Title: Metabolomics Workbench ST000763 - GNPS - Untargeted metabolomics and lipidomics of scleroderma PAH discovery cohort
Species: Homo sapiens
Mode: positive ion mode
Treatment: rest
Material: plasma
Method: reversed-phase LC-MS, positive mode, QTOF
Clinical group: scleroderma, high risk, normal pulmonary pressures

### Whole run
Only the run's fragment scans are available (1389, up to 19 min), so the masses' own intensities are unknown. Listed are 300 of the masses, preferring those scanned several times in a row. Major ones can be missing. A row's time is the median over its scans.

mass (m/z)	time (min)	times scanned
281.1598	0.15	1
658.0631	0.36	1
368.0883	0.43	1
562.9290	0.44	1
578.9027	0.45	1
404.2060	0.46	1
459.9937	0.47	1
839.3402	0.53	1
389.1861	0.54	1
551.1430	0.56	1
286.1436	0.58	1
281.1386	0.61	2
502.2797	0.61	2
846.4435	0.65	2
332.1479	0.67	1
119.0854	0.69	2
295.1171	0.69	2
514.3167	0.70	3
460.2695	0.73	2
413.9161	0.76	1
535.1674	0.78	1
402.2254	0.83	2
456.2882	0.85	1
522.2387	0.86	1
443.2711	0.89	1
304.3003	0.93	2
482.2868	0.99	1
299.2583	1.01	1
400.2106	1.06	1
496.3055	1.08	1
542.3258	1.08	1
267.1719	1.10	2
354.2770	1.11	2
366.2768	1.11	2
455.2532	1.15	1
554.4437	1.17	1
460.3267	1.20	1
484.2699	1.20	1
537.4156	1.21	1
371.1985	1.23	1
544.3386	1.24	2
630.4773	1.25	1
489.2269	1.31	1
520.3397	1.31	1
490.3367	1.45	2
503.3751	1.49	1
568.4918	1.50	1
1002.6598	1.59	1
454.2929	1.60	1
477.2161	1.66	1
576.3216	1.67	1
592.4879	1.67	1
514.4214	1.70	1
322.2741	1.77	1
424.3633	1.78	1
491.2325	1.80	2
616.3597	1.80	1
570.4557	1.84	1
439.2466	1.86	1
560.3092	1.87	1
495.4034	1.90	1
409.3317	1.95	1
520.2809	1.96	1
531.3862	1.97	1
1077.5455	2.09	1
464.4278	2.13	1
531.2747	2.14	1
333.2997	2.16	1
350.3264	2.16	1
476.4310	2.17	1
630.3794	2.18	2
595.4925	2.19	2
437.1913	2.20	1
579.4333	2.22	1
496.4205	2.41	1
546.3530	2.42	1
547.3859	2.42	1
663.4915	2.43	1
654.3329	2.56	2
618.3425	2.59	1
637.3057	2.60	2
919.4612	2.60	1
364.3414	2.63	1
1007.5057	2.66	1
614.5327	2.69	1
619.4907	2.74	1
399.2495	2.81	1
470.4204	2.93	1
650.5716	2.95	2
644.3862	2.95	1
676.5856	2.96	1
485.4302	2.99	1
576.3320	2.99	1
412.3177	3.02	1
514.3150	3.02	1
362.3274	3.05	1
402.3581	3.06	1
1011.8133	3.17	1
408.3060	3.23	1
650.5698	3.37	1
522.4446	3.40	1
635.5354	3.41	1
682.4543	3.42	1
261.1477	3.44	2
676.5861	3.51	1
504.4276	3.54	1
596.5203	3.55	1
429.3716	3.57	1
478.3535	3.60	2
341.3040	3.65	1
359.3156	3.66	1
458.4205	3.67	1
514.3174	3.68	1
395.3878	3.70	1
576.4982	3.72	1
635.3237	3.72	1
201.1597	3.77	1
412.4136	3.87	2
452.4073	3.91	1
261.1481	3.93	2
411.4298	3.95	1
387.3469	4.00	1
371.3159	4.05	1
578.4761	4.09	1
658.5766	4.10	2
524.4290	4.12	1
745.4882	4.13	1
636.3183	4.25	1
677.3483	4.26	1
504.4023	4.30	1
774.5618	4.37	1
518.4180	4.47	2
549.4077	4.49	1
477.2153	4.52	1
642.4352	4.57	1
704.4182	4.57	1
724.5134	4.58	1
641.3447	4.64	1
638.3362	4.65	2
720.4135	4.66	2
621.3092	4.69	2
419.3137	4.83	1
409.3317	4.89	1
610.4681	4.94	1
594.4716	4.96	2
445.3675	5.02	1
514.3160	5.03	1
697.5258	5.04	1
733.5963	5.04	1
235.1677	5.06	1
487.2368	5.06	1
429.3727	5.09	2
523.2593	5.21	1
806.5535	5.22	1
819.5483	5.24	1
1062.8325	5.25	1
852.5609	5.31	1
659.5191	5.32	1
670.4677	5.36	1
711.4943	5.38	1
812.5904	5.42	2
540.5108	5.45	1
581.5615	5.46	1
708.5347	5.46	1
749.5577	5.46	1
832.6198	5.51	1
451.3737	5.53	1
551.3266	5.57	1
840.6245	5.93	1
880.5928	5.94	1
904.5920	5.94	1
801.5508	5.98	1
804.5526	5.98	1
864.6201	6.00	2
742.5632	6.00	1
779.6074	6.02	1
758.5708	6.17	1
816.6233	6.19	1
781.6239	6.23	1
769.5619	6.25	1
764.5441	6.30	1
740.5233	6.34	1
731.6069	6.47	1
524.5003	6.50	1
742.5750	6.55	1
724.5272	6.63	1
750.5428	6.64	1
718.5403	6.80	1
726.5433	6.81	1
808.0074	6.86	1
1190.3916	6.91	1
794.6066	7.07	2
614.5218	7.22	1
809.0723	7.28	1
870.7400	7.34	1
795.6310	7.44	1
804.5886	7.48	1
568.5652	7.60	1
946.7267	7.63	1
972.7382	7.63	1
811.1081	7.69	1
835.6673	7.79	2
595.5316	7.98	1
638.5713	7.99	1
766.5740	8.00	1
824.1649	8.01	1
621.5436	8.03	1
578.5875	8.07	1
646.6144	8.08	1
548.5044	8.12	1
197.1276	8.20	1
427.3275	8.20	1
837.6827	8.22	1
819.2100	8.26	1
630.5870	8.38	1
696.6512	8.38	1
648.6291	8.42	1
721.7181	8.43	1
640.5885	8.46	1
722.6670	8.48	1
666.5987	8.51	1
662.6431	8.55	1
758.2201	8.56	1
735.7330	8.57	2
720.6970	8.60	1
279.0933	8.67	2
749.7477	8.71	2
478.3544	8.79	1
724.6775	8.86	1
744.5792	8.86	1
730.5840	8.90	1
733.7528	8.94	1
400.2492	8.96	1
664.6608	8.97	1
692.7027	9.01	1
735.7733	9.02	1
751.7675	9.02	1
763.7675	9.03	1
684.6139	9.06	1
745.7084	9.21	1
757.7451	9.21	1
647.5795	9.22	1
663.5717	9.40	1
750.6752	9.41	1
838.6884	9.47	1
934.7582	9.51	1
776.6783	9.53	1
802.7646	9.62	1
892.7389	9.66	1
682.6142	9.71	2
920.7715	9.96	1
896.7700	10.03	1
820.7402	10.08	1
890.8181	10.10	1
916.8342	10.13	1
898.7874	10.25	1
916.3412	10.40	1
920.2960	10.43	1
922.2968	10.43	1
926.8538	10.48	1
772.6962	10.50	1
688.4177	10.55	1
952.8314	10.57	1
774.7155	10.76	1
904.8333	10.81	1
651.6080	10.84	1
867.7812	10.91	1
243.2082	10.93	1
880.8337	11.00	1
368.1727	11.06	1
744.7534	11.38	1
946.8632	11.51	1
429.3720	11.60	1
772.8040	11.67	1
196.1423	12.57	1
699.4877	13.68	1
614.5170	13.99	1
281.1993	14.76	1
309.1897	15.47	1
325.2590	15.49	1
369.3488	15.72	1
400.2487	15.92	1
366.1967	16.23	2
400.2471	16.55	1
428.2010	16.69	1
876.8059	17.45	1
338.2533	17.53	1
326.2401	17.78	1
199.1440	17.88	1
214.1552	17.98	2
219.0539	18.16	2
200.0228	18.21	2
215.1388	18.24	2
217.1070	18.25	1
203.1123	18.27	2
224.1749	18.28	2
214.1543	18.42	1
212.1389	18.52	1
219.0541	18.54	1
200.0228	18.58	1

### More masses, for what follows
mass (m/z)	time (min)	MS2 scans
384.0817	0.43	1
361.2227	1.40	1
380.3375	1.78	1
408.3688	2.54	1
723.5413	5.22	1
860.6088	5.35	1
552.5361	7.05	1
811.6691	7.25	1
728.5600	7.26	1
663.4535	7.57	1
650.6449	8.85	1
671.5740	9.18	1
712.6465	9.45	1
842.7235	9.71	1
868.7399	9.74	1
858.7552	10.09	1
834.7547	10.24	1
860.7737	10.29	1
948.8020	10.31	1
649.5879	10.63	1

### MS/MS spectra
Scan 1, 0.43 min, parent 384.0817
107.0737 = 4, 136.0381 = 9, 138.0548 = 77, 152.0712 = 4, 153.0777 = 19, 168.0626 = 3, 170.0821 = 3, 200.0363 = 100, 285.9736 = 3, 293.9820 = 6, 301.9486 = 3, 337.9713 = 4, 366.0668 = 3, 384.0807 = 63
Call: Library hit: Pantoprazole; C16H15F2N3O4S; [M+H]+; COc1ccnc(CS(=O)c2nc3ccc(OC(F)F)cc3[nH]2)c1OC.
Assigned peaks: 138.0548 C7H8NO2+ (*c1nccc(OC)c1OC); 153.0777 C8H11NO2+•; 168.0626 C9H8F2N+; 200.0363 C8H7FNO4+; 384.0807 C16H16F2N3O4S+ (precursor)

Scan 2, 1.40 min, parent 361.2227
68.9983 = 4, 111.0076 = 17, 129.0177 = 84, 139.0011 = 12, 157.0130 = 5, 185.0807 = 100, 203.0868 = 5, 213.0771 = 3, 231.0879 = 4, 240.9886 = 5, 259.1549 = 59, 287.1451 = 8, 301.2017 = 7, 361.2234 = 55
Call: Neutral formula C18H32O7 ([M+H]+); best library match Tributyl citrate, SMILES CCCCOC(=O)CC(O)(CC(=O)OCCCC)C(=O)OCCCC. Belongs to Organic acids and derivatives / Carboxylic acids and derivatives.
Assigned peaks: 111.0076 C5H3O3+; 129.0177 C5H5O4+; 157.0130 C6H5O5+; 185.0807 C9H13O4+; 259.1549 C13H23O5+; 361.2234 C18H33O7+ (precursor)

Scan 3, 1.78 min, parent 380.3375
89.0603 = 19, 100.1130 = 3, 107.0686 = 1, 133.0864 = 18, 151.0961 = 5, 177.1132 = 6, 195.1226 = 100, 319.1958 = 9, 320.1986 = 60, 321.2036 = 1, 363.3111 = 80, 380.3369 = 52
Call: [M+NH4]+ of C20H42O5; probably 3,6,9,12-Tetraoxatetracosan-1-ol, CCCCCCCCCCCCOCCOCCOCCOCCO or a near isomer.
Assigned peaks: 151.0961 C6H15O4+; 195.1226 C8H19O5+; 363.3111 C20H43O5+ (NH3 lost); 380.3369 C20H46NO5+ (precursor)

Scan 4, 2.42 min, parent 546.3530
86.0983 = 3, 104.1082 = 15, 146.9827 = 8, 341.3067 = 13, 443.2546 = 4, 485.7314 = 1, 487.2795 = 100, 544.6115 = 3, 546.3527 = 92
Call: [M+Na]+ of LPC 18:0, C26H54NO7P; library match, given at the level the spectrum supports. Class: lysophosphatidylcholine.
Assigned peaks: 146.9827 C2H5NaO4P+; 341.3067 C21H41O3+; 443.2546 C21H41NaO6P+; 487.2795 C23H45NaO7P+ (C3H9N lost); 546.3527 C26H54NNaO7P+ (precursor)

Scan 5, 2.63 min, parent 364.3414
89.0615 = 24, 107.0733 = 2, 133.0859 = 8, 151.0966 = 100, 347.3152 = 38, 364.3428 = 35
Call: [M+NH4]+ of C20H42O4; probably 2-[2-(2-tetradecoxyethoxy)ethoxy]ethanol, CCCCCCCCCCCCCCOCCOCCOCCO or a near isomer. Class: Organooxygen compounds.
Assigned peaks: 151.0966 C6H15O4+; 347.3152 C20H43O4+ (NH3 lost); 364.3428 C20H46NO4+ (precursor)

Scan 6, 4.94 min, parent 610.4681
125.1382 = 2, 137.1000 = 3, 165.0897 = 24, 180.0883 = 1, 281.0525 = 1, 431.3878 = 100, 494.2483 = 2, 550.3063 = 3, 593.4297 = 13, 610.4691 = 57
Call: [M+NH4]+ of C35H60O7; a weak lead is Cc1c(C)c2c(c(C)c1OC1OC(CO)C(O)C(O)C1O)CCC(C)(CCCC(C)CCCC(C)CCCC(C)C)O2 or something close to it. Class: Prenol lipids.
Assigned peaks: 431.3878 C29H51O2+; 610.4691 C35H64NO7+ (precursor)

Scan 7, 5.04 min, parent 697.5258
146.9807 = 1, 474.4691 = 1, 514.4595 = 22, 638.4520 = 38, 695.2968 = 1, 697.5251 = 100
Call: [M+Na]+ of SM 32:1;O2, C37H75N2O6P.
Assigned peaks: 514.4595 C32H61NNaO2+; 638.4520 C34H66NNaO6P+ (C3H9N lost); 697.5251 C37H75N2NaO6P+ (precursor)

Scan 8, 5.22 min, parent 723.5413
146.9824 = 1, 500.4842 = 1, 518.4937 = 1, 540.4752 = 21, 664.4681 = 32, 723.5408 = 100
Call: Tentatively the lipid SM 34:2;O2 (C39H77N2O6P, [M+Na]+).
Assigned peaks: 664.4681 C36H68NNaO6P+ (C3H9N lost); 723.5408 C39H77N2NaO6P+ (precursor)

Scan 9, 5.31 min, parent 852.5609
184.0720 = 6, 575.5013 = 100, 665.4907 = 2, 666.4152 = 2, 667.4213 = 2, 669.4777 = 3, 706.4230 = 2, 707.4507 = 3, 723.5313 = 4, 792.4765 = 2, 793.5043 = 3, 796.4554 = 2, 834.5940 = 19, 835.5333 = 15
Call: PI 34:2, C43H79O13P, [M+NH4]+; phosphatidylinositol by its class-specific fragments.
Assigned peaks: 575.5013 C37H67O4+; 835.5333 C43H80O13P+ (NH3 lost)

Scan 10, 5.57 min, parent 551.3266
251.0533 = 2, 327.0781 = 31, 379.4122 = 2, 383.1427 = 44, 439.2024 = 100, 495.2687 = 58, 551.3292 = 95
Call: Tentatively bis(2,4-ditert-butylphenyl) phenyl phosphate, CC(C)(C)c1ccc(OP(=O)(Oc2ccccc2)Oc2ccc(C(C)(C)C)cc2C(C)(C)C)c(C(C)(C)C)c1 (C34H47O4P, [M+H]+). Class: Organic phosphoric acids and derivatives.
Candidates for C34H47O4P [M+H]+, with the chance of each: 0.55 bis(2,4-ditert-butylphenyl) phenyl phosphate, CC(C)(C)c1ccc(OP(=O)(Oc2ccccc2)Oc2ccc(C(C)(C)C)cc2C(C)(C)C)c(C(C)(C)C)c1; 0.45 other
Assigned peaks: 327.0781 C18H16O4P+; 383.1427 C22H24O4P+; 439.2024 C26H32O4P+; 495.2687 C30H40O4P+ (C4H8 lost); 551.3292 C34H48O4P+ (precursor)

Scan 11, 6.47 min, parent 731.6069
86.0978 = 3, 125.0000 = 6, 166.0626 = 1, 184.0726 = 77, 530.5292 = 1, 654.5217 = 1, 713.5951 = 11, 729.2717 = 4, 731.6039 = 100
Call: [M+H]+ of SM 36:1;O2, C41H83N2O6P (rule-based lipid annotation).
Assigned peaks: 125.0000 C2H6O4P+; 184.0726 C5H15NO4P+; 713.5951 C41H82N2O5P+ (H2O lost); 731.6039 C41H84N2O6P+ (precursor)

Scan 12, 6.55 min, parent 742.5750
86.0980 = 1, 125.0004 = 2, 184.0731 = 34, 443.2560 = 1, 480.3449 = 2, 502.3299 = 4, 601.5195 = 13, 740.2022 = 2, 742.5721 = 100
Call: Level 3: PC O-34:3 | C42H80NO7P | [M+H]+. Only the total of carbons and double bonds is known.
Assigned peaks: 125.0004 C2H6O4P+; 184.0731 C5H15NO4P+; 480.3449 C24H51NO6P+; 502.3299 C26H49NO6P+; 601.5195 C39H69O4+; 742.5721 C42H81NO7P+ (precursor)

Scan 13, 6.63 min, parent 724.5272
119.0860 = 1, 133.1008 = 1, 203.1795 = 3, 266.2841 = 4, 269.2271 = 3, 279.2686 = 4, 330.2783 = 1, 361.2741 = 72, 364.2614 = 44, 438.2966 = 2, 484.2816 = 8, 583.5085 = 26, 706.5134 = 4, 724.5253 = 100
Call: Tentatively the lipid PE O-36:5 (C41H74NO7P, [M+H]+).
Assigned peaks: 203.1795 C15H23+; 266.2841 C18H36N+; 279.2686 C19H35O+; 361.2741 C23H37O3+; 364.2614 C18H39NO4P+; 484.2816 C25H43NO6P+; 583.5085 C39H67O3+; 724.5253 C41H75NO7P+ (precursor)

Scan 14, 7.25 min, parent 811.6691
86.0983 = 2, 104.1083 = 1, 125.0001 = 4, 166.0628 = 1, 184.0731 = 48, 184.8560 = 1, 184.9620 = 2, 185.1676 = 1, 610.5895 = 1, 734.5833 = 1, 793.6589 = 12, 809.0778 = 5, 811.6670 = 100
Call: [M+H]+ of SM 42:3;O2, C47H91N2O6P (rule-based lipid annotation).
Assigned peaks: 125.0001 C2H6O4P+; 184.0731 C5H15NO4P+; 793.6589 C47H90N2O5P+ (H2O lost); 811.6670 C47H92N2O6P+ (precursor)

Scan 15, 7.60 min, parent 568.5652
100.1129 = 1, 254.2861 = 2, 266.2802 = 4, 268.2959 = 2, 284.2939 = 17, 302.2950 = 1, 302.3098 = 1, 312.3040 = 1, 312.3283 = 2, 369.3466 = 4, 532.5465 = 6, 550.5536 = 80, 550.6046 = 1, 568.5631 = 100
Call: Lipid Cer 36:0;O2 (C36H73NO3, [M+H]+), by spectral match. Belongs to ceramide.
Assigned peaks: 284.2939 C18H38NO+; 532.5465 C36H70NO+ (2 H2O lost); 550.5536 C36H72NO2+ (H2O lost); 568.5631 C36H74NO3+ (precursor)

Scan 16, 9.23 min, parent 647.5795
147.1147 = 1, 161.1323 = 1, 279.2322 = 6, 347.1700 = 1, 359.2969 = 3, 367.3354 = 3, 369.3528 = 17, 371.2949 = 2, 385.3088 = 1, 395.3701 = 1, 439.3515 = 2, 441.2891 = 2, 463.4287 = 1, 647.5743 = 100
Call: Tentatively the lipid CE 18:3 (C45H74O2, [M+H]+).
Assigned peaks: 161.1323 C12H17+; 279.2322 C18H31O2+; 359.2969 C24H39O2+; 367.3354 C27H43+; 369.3528 C27H45+; 371.2949 C25H39O2+; 385.3088 C26H41O2+; 395.3701 C29H47+; 463.4287 C34H55+; 647.5743 C45H75O2+ (precursor)

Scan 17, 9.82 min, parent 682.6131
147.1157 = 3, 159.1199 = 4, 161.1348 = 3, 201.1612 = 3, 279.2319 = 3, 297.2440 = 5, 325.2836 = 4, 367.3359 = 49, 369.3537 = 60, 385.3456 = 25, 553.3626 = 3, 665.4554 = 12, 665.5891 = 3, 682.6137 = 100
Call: Probably CE 18:2;O, C45H76O3, as [M+NH4]+.
Assigned peaks: 279.2319 C18H31O2+; 297.2440 C18H33O3+; 367.3359 C27H43+; 369.3537 C27H45+; 385.3456 C27H45O+; 665.5891 C45H77O3+ (NH3 lost); 682.6137 C45H80NO3+ (precursor)

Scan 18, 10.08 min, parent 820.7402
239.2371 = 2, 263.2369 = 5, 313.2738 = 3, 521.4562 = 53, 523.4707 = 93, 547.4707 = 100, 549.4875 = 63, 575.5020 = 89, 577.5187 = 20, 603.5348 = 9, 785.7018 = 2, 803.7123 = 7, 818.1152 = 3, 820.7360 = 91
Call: [M+NH4]+ of TG 48:2, C51H94O6 (rule-based lipid annotation).
Assigned peaks: 263.2369 C18H31O+; 521.4562 C33H61O4+; 523.4707 C33H63O4+; 547.4707 C35H63O4+; 549.4875 C35H65O4+; 575.5020 C37H67O4+; 577.5187 C37H69O4+; 603.5348 C39H71O4+; 803.7123 C51H95O6+ (NH3 lost); 820.7360 C51H98NO6+ (precursor)

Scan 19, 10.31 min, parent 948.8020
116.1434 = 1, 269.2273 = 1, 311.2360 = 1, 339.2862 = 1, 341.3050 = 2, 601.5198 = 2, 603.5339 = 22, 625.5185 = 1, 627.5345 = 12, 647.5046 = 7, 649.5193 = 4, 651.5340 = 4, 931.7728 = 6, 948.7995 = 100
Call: triacylglycerol; TG 58:8; C61H102O6; [M+NH4]+.
Assigned peaks: 116.1434 C7H18N+; 269.2273 C20H29+; 311.2360 C22H31O+; 341.3050 C21H41O3+; 601.5198 C39H69O4+; 603.5339 C39H71O4+; 625.5185 C41H69O4+; 627.5345 C41H71O4+; 647.5046 C43H67O4+; 649.5193 C43H69O4+; 651.5340 C43H71O4+; 931.7728 C61H103O6+ (NH3 lost); 948.7995 C61H106NO6+ (precursor)

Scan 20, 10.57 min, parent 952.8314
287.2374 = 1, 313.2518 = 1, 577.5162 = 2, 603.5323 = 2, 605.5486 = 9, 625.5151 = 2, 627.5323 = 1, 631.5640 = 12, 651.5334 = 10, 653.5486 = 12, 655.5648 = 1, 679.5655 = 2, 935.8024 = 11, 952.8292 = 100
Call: triacylglycerol; TG 58:6; C61H106O6; [M+NH4]+. Sum composition; the individual chains are not resolved.
Assigned peaks: 287.2374 C20H31O+; 313.2518 C22H33O+; 603.5323 C39H71O4+; 605.5486 C39H73O4+; 627.5323 C41H71O4+; 631.5640 C41H75O4+; 651.5334 C43H71O4+; 653.5486 C43H73O4+; 655.5648 C43H75O4+; 679.5655 C45H75O4+; 935.8024 C61H107O6+ (NH3 lost); 952.8292 C61H110NO6+ (precursor)

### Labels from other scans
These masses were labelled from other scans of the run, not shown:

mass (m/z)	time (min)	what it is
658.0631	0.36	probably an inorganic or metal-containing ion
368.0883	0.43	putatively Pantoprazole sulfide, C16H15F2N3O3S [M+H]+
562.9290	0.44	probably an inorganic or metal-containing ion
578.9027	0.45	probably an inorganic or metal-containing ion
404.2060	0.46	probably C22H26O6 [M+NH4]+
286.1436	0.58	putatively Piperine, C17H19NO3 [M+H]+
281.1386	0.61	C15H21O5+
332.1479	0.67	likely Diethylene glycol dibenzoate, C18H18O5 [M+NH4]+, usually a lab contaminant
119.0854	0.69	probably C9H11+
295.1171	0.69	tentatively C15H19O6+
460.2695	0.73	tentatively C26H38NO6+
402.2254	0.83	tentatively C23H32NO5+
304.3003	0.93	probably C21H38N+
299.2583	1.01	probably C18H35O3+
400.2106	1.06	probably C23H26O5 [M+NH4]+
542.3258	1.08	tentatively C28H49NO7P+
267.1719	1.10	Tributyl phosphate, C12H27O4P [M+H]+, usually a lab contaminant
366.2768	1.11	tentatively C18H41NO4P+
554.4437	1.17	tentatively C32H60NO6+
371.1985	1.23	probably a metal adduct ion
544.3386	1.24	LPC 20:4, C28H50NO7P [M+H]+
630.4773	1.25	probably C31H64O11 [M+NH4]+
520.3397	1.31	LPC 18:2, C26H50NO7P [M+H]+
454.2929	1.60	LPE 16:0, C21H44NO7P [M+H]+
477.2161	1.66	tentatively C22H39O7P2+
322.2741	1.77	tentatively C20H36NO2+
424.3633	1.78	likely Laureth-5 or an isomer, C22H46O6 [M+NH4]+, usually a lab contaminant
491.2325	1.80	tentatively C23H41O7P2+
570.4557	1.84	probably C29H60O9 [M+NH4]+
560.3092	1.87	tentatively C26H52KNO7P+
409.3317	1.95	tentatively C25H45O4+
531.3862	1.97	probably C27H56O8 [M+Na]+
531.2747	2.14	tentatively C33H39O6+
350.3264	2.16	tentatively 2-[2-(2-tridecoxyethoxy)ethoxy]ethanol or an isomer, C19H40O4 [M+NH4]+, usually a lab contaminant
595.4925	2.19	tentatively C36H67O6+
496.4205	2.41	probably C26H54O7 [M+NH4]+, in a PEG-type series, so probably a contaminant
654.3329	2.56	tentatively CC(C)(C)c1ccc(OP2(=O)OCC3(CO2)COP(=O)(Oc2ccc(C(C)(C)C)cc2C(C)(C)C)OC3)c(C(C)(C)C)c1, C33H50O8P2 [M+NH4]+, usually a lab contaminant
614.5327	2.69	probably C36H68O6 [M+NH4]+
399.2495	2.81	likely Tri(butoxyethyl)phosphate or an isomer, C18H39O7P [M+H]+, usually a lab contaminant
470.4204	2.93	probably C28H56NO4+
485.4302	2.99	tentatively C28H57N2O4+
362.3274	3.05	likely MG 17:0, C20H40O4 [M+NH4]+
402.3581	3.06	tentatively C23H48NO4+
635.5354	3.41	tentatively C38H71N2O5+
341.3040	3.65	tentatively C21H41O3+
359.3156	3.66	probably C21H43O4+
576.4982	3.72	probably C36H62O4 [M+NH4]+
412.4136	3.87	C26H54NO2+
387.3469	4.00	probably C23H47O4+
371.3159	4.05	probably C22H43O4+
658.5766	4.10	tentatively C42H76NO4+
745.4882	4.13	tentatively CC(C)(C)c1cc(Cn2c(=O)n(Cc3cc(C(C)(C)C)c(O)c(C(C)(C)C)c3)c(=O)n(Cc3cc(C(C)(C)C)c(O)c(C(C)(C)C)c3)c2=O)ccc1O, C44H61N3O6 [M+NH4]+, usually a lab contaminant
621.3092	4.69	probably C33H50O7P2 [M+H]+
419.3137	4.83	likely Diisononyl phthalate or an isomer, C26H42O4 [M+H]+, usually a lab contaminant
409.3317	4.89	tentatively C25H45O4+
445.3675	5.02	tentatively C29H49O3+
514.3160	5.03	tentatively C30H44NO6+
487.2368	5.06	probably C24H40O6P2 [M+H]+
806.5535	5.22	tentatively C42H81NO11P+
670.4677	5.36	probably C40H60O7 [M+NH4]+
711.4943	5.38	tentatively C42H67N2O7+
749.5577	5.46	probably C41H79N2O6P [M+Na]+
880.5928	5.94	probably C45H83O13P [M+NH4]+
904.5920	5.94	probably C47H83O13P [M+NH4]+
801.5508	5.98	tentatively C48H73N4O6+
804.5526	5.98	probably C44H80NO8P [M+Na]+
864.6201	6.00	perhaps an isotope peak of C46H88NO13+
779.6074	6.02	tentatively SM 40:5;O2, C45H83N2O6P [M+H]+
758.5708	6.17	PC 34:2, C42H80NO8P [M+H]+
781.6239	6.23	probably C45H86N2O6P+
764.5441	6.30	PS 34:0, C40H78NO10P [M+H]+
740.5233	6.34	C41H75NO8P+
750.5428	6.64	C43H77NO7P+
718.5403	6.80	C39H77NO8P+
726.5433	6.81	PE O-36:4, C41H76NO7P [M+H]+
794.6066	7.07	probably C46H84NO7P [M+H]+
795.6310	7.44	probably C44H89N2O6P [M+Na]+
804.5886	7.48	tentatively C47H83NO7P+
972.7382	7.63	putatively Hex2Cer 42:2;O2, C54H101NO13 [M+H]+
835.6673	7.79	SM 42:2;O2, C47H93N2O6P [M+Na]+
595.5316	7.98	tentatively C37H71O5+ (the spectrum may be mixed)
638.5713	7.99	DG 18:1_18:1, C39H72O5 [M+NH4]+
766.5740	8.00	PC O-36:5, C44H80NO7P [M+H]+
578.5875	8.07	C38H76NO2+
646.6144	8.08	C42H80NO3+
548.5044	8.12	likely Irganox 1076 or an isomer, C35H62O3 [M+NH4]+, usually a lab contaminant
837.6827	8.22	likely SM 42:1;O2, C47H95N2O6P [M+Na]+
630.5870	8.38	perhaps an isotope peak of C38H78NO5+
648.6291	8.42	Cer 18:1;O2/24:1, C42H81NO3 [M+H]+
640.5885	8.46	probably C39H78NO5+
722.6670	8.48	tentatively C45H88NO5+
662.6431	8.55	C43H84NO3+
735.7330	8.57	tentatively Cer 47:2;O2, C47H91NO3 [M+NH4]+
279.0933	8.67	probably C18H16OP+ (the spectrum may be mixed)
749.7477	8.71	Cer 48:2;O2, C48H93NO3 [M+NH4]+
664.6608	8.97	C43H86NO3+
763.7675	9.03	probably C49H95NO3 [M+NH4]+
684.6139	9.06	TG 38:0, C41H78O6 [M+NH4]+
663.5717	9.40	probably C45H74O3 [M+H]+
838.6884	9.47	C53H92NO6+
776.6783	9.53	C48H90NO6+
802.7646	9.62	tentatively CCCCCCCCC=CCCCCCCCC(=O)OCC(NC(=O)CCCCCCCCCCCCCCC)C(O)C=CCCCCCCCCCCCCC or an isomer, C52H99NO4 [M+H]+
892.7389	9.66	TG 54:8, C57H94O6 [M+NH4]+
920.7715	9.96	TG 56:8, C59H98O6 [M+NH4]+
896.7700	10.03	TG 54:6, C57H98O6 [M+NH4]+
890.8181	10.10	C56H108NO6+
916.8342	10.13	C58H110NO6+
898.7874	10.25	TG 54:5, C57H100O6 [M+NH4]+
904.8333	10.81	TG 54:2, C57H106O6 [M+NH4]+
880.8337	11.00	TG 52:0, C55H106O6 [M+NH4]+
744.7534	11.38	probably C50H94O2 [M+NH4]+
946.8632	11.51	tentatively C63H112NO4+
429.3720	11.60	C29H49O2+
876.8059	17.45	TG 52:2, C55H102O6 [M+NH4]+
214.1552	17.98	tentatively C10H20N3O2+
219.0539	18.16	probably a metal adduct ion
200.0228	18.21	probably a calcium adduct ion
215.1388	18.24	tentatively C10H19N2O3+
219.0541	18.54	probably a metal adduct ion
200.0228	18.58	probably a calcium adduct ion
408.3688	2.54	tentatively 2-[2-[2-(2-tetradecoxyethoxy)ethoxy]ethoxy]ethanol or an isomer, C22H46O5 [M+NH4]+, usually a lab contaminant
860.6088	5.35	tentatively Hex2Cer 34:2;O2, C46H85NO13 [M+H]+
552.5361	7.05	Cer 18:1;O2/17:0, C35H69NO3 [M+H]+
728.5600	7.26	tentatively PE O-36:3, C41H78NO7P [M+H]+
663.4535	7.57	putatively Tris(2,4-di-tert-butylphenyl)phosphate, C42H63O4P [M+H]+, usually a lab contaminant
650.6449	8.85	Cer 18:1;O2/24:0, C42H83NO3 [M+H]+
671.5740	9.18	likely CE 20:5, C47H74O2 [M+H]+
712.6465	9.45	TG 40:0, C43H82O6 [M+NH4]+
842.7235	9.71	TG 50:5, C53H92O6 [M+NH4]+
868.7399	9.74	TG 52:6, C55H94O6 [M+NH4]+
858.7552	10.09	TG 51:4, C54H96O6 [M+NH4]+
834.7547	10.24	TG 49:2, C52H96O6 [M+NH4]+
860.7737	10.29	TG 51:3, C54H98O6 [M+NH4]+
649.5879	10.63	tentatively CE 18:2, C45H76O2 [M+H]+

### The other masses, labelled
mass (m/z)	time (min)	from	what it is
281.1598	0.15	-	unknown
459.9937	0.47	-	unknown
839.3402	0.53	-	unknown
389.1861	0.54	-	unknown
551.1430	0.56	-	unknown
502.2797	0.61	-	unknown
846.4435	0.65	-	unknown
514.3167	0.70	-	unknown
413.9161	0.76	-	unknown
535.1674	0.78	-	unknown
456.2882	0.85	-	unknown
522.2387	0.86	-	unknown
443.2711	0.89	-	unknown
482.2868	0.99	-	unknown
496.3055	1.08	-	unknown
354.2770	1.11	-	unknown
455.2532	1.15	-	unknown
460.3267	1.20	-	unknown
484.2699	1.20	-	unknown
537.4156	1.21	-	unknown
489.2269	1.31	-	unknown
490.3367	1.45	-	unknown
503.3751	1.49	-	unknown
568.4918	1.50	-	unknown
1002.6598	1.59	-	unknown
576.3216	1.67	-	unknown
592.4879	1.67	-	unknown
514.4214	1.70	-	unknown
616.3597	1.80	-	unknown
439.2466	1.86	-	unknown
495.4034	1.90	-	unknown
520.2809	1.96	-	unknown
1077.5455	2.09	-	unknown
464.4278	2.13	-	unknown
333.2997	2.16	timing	probably [M+H]+ of the molecule that gives 350.3264 (tentatively 2-[2-(2-tridecoxyethoxy)ethoxy]ethanol or an isomer), usually a lab contaminant
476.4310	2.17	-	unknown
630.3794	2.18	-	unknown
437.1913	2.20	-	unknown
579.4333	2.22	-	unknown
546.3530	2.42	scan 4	putatively LPC 18:0, C26H54NO7P [M+Na]+
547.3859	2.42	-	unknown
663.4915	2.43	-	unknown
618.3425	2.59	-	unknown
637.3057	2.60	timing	probably [M+H]+ of the molecule that gives 654.3329 (C33H50O8P2), usually a lab contaminant
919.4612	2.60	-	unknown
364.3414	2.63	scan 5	likely 2-[2-(2-tetradecoxyethoxy)ethoxy]ethanol or an isomer, C20H42O4 [M+NH4]+, usually a lab contaminant
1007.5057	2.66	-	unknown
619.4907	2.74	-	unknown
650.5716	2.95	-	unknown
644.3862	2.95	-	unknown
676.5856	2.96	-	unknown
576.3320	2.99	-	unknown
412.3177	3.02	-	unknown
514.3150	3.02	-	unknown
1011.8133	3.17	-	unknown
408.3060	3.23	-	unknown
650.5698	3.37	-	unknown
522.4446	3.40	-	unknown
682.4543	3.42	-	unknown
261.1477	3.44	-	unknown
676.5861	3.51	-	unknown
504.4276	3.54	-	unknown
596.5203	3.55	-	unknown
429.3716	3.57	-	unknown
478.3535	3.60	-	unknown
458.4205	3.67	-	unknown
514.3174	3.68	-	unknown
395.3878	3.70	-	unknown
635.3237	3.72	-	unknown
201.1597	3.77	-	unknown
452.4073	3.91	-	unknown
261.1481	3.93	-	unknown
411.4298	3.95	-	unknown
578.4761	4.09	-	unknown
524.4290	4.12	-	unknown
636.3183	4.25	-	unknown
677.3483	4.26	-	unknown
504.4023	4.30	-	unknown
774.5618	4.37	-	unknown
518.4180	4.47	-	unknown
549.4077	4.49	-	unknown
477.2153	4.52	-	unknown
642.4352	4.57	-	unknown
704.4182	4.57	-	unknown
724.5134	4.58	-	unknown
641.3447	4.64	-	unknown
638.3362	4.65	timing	probably [M+NH4]+ of the molecule that gives 621.3092 (C33H50O7P2)
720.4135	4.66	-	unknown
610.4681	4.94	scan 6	tentatively Cc1c(C)c2c(c(C)c1OC1OC(CO)C(O)C(O)C1O)CCC(C)(CCCC(C)CCCC(C)CCCC(C)C)O2 or an isomer, C35H60O7 [M+NH4]+
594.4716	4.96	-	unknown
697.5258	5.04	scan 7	SM 32:1;O2, C37H75N2O6P [M+Na]+
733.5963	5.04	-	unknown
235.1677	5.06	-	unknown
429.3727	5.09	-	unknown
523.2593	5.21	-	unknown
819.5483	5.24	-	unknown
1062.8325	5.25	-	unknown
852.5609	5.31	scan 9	PI 34:2, C43H79O13P [M+NH4]+
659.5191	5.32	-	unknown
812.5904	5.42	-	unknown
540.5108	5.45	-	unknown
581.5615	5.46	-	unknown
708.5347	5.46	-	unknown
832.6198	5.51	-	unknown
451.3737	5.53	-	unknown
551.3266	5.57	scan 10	tentatively bis(2,4-ditert-butylphenyl) phenyl phosphate, C34H47O4P [M+H]+, usually a lab contaminant
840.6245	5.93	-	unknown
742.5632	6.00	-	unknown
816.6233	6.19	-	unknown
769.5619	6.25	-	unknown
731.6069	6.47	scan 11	SM 36:1;O2, C41H83N2O6P [M+H]+
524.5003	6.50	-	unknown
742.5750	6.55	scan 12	PC O-34:3, C42H80NO7P [M+H]+
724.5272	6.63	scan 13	tentatively PE O-36:5, C41H74NO7P [M+H]+
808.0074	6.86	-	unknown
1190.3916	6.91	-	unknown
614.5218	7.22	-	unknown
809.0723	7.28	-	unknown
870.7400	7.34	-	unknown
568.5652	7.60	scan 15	putatively Cer 36:0;O2, C36H73NO3 [M+H]+
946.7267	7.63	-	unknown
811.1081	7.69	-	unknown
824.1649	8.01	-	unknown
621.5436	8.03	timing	probably [M+H]+ of the molecule that gives 638.5713 (DG 18:1_18:1)
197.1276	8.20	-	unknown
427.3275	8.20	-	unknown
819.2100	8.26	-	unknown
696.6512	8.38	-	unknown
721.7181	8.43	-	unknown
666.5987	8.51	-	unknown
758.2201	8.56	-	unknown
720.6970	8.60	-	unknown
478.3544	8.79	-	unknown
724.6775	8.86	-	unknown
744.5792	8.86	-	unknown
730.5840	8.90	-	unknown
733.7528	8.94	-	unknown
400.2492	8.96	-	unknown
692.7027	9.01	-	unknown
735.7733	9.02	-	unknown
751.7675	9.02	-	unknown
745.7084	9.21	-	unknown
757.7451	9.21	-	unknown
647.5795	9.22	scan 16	tentatively CE 18:3, C45H74O2 [M+H]+
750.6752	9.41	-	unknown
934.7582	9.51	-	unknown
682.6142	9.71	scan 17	likely CE 18:2;O, C45H76O3 [M+NH4]+
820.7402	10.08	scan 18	TG 48:2, C51H94O6 [M+NH4]+
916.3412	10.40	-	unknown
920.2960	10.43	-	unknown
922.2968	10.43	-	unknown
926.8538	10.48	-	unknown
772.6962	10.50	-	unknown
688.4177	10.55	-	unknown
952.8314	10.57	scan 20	TG 58:6, C61H106O6 [M+NH4]+
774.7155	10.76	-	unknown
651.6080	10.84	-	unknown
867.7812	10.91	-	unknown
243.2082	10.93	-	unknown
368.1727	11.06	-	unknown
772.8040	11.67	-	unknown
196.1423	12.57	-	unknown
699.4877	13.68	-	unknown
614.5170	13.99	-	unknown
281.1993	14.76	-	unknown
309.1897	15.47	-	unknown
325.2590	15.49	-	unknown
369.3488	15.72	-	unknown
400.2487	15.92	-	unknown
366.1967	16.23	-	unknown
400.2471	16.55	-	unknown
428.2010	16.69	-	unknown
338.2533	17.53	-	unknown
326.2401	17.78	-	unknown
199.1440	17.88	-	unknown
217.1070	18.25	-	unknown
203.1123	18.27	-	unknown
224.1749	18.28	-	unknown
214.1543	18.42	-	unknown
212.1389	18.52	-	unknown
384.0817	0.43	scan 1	putatively Pantoprazole, C16H15F2N3O4S [M+H]+
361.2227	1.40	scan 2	putatively Tributyl citrate, C18H32O7 [M+H]+, usually a lab contaminant
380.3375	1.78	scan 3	likely 3,6,9,12-Tetraoxatetracosan-1-ol or an isomer, C20H42O5 [M+NH4]+, usually a lab contaminant
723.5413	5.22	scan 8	tentatively SM 34:2;O2, C39H77N2O6P [M+Na]+
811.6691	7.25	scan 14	SM 42:3;O2, C47H91N2O6P [M+H]+
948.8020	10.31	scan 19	TG 58:8, C61H102O6 [M+NH4]+

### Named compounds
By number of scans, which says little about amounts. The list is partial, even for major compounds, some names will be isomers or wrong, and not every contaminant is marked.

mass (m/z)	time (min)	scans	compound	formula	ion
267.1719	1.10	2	Tributyl phosphate, usually a lab contaminant	C12H27O4P	[M+H]+
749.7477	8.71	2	Cer 48:2;O2	C48H93NO3	[M+NH4]+
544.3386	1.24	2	LPC 20:4	C28H50NO7P	[M+H]+
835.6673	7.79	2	SM 42:2;O2	C47H93N2O6P	[M+Na]+
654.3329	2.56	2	tentatively CC(C)(C)c1ccc(OP2(=O)OCC3(CO2)COP(=O)(Oc2ccc(C(C)(C)C)cc2C(C)(C)C)OC3)c(C(C)(C)C)c1, usually a lab contaminant	C33H50O8P2	[M+NH4]+
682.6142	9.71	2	likely CE 18:2;O	C45H76O3	[M+NH4]+
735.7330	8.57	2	tentatively Cer 47:2;O2	C47H91NO3	[M+NH4]+
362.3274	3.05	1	likely MG 17:0	C20H40O4	[M+NH4]+
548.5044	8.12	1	likely Irganox 1076 or an isomer, usually a lab contaminant	C35H62O3	[M+NH4]+
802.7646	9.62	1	tentatively CCCCCCCCC=CCCCCCCCC(=O)OCC(NC(=O)CCCCCCCCCCCCCCC)C(O)C=CCCCCCCCCCCCCC or an isomer	C52H99NO4	[M+H]+
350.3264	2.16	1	tentatively 2-[2-(2-tridecoxyethoxy)ethoxy]ethanol or an isomer, usually a lab contaminant	C19H40O4	[M+NH4]+
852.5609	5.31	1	PI 34:2	C43H79O13P	[M+NH4]+
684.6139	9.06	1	TG 38:0	C41H78O6	[M+NH4]+
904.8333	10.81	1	TG 54:2	C57H106O6	[M+NH4]+
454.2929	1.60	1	LPE 16:0	C21H44NO7P	[M+H]+
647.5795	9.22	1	tentatively CE 18:3	C45H74O2	[M+H]+
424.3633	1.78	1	likely Laureth-5 or an isomer, usually a lab contaminant	C22H46O6	[M+NH4]+
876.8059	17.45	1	TG 52:2	C55H102O6	[M+NH4]+
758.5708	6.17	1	PC 34:2	C42H80NO8P	[M+H]+
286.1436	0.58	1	putatively Piperine	C17H19NO3	[M+H]+
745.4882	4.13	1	tentatively CC(C)(C)c1cc(Cn2c(=O)n(Cc3cc(C(C)(C)C)c(O)c(C(C)(C)C)c3)c(=O)n(Cc3cc(C(C)(C)C)c(O)c(C(C)(C)C)c3)c2=O)ccc1O, usually a lab contaminant	C44H61N3O6	[M+NH4]+
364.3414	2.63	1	likely 2-[2-(2-tetradecoxyethoxy)ethoxy]ethanol or an isomer, usually a lab contaminant	C20H42O4	[M+NH4]+
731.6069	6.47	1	SM 36:1;O2	C41H83N2O6P	[M+H]+
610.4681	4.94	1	tentatively Cc1c(C)c2c(c(C)c1OC1OC(CO)C(O)C(O)C1O)CCC(C)(CCCC(C)CCCC(C)CCCC(C)C)O2 or an isomer	C35H60O7	[M+NH4]+
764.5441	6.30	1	PS 34:0	C40H78NO10P	[M+H]+
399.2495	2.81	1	likely Tri(butoxyethyl)phosphate or an isomer, usually a lab contaminant	C18H39O7P	[M+H]+
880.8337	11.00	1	TG 52:0	C55H106O6	[M+NH4]+
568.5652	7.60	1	putatively Cer 36:0;O2	C36H73NO3	[M+H]+
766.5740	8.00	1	PC O-36:5	C44H80NO7P	[M+H]+
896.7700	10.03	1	TG 54:6	C57H98O6	[M+NH4]+
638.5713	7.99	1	DG 18:1_18:1	C39H72O5	[M+NH4]+
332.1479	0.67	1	likely Diethylene glycol dibenzoate, usually a lab contaminant	C18H18O5	[M+NH4]+
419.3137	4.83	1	likely Diisononyl phthalate or an isomer, usually a lab contaminant	C26H42O4	[M+H]+
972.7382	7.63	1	putatively Hex2Cer 42:2;O2	C54H101NO13	[M+H]+
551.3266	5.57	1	tentatively bis(2,4-ditert-butylphenyl) phenyl phosphate, usually a lab contaminant	C34H47O4P	[M+H]+
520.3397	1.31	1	LPC 18:2	C26H50NO7P	[M+H]+
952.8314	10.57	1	TG 58:6	C61H106O6	[M+NH4]+
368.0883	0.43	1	putatively Pantoprazole sulfide	C16H15F2N3O3S	[M+H]+
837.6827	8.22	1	likely SM 42:1;O2	C47H95N2O6P	[M+Na]+
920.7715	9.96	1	TG 56:8	C59H98O6	[M+NH4]+
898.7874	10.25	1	TG 54:5	C57H100O6	[M+NH4]+
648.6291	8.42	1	Cer 18:1;O2/24:1	C42H81NO3	[M+H]+
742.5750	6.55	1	PC O-34:3	C42H80NO7P	[M+H]+
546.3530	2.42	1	putatively LPC 18:0	C26H54NO7P	[M+Na]+
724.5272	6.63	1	tentatively PE O-36:5	C41H74NO7P	[M+H]+
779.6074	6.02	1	tentatively SM 40:5;O2	C45H83N2O6P	[M+H]+
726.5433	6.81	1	PE O-36:4	C41H76NO7P	[M+H]+
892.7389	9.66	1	TG 54:8	C57H94O6	[M+NH4]+
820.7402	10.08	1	TG 48:2	C51H94O6	[M+NH4]+
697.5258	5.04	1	SM 32:1;O2	C37H75N2O6P	[M+Na]+
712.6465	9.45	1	TG 40:0	C43H82O6	[M+NH4]+
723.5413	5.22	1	tentatively SM 34:2;O2	C39H77N2O6P	[M+Na]+
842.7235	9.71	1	TG 50:5	C53H92O6	[M+NH4]+
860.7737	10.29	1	TG 51:3	C54H98O6	[M+NH4]+
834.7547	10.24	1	TG 49:2	C52H96O6	[M+NH4]+
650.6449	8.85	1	Cer 18:1;O2/24:0	C42H83NO3	[M+H]+
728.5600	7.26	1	tentatively PE O-36:3	C41H78NO7P	[M+H]+
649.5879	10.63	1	tentatively CE 18:2	C45H76O2	[M+H]+
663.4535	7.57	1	putatively Tris(2,4-di-tert-butylphenyl)phosphate, usually a lab contaminant	C42H63O4P	[M+H]+
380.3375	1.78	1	likely 3,6,9,12-Tetraoxatetracosan-1-ol or an isomer, usually a lab contaminant	C20H42O5	[M+NH4]+
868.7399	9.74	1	TG 52:6	C55H94O6	[M+NH4]+
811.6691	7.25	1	SM 42:3;O2	C47H91N2O6P	[M+H]+
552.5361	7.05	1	Cer 18:1;O2/17:0	C35H69NO3	[M+H]+
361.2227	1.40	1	putatively Tributyl citrate, usually a lab contaminant	C18H32O7	[M+H]+
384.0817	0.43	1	putatively Pantoprazole	C16H15F2N3O4S	[M+H]+
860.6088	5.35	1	tentatively Hex2Cer 34:2;O2	C46H85NO13	[M+H]+
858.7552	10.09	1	TG 51:4	C54H96O6	[M+NH4]+
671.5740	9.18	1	likely CE 20:5	C47H74O2	[M+H]+
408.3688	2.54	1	tentatively 2-[2-[2-(2-tetradecoxyethoxy)ethoxy]ethoxy]ethanol or an isomer, usually a lab contaminant	C22H46O5	[M+NH4]+
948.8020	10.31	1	TG 58:8	C61H102O6	[M+NH4]+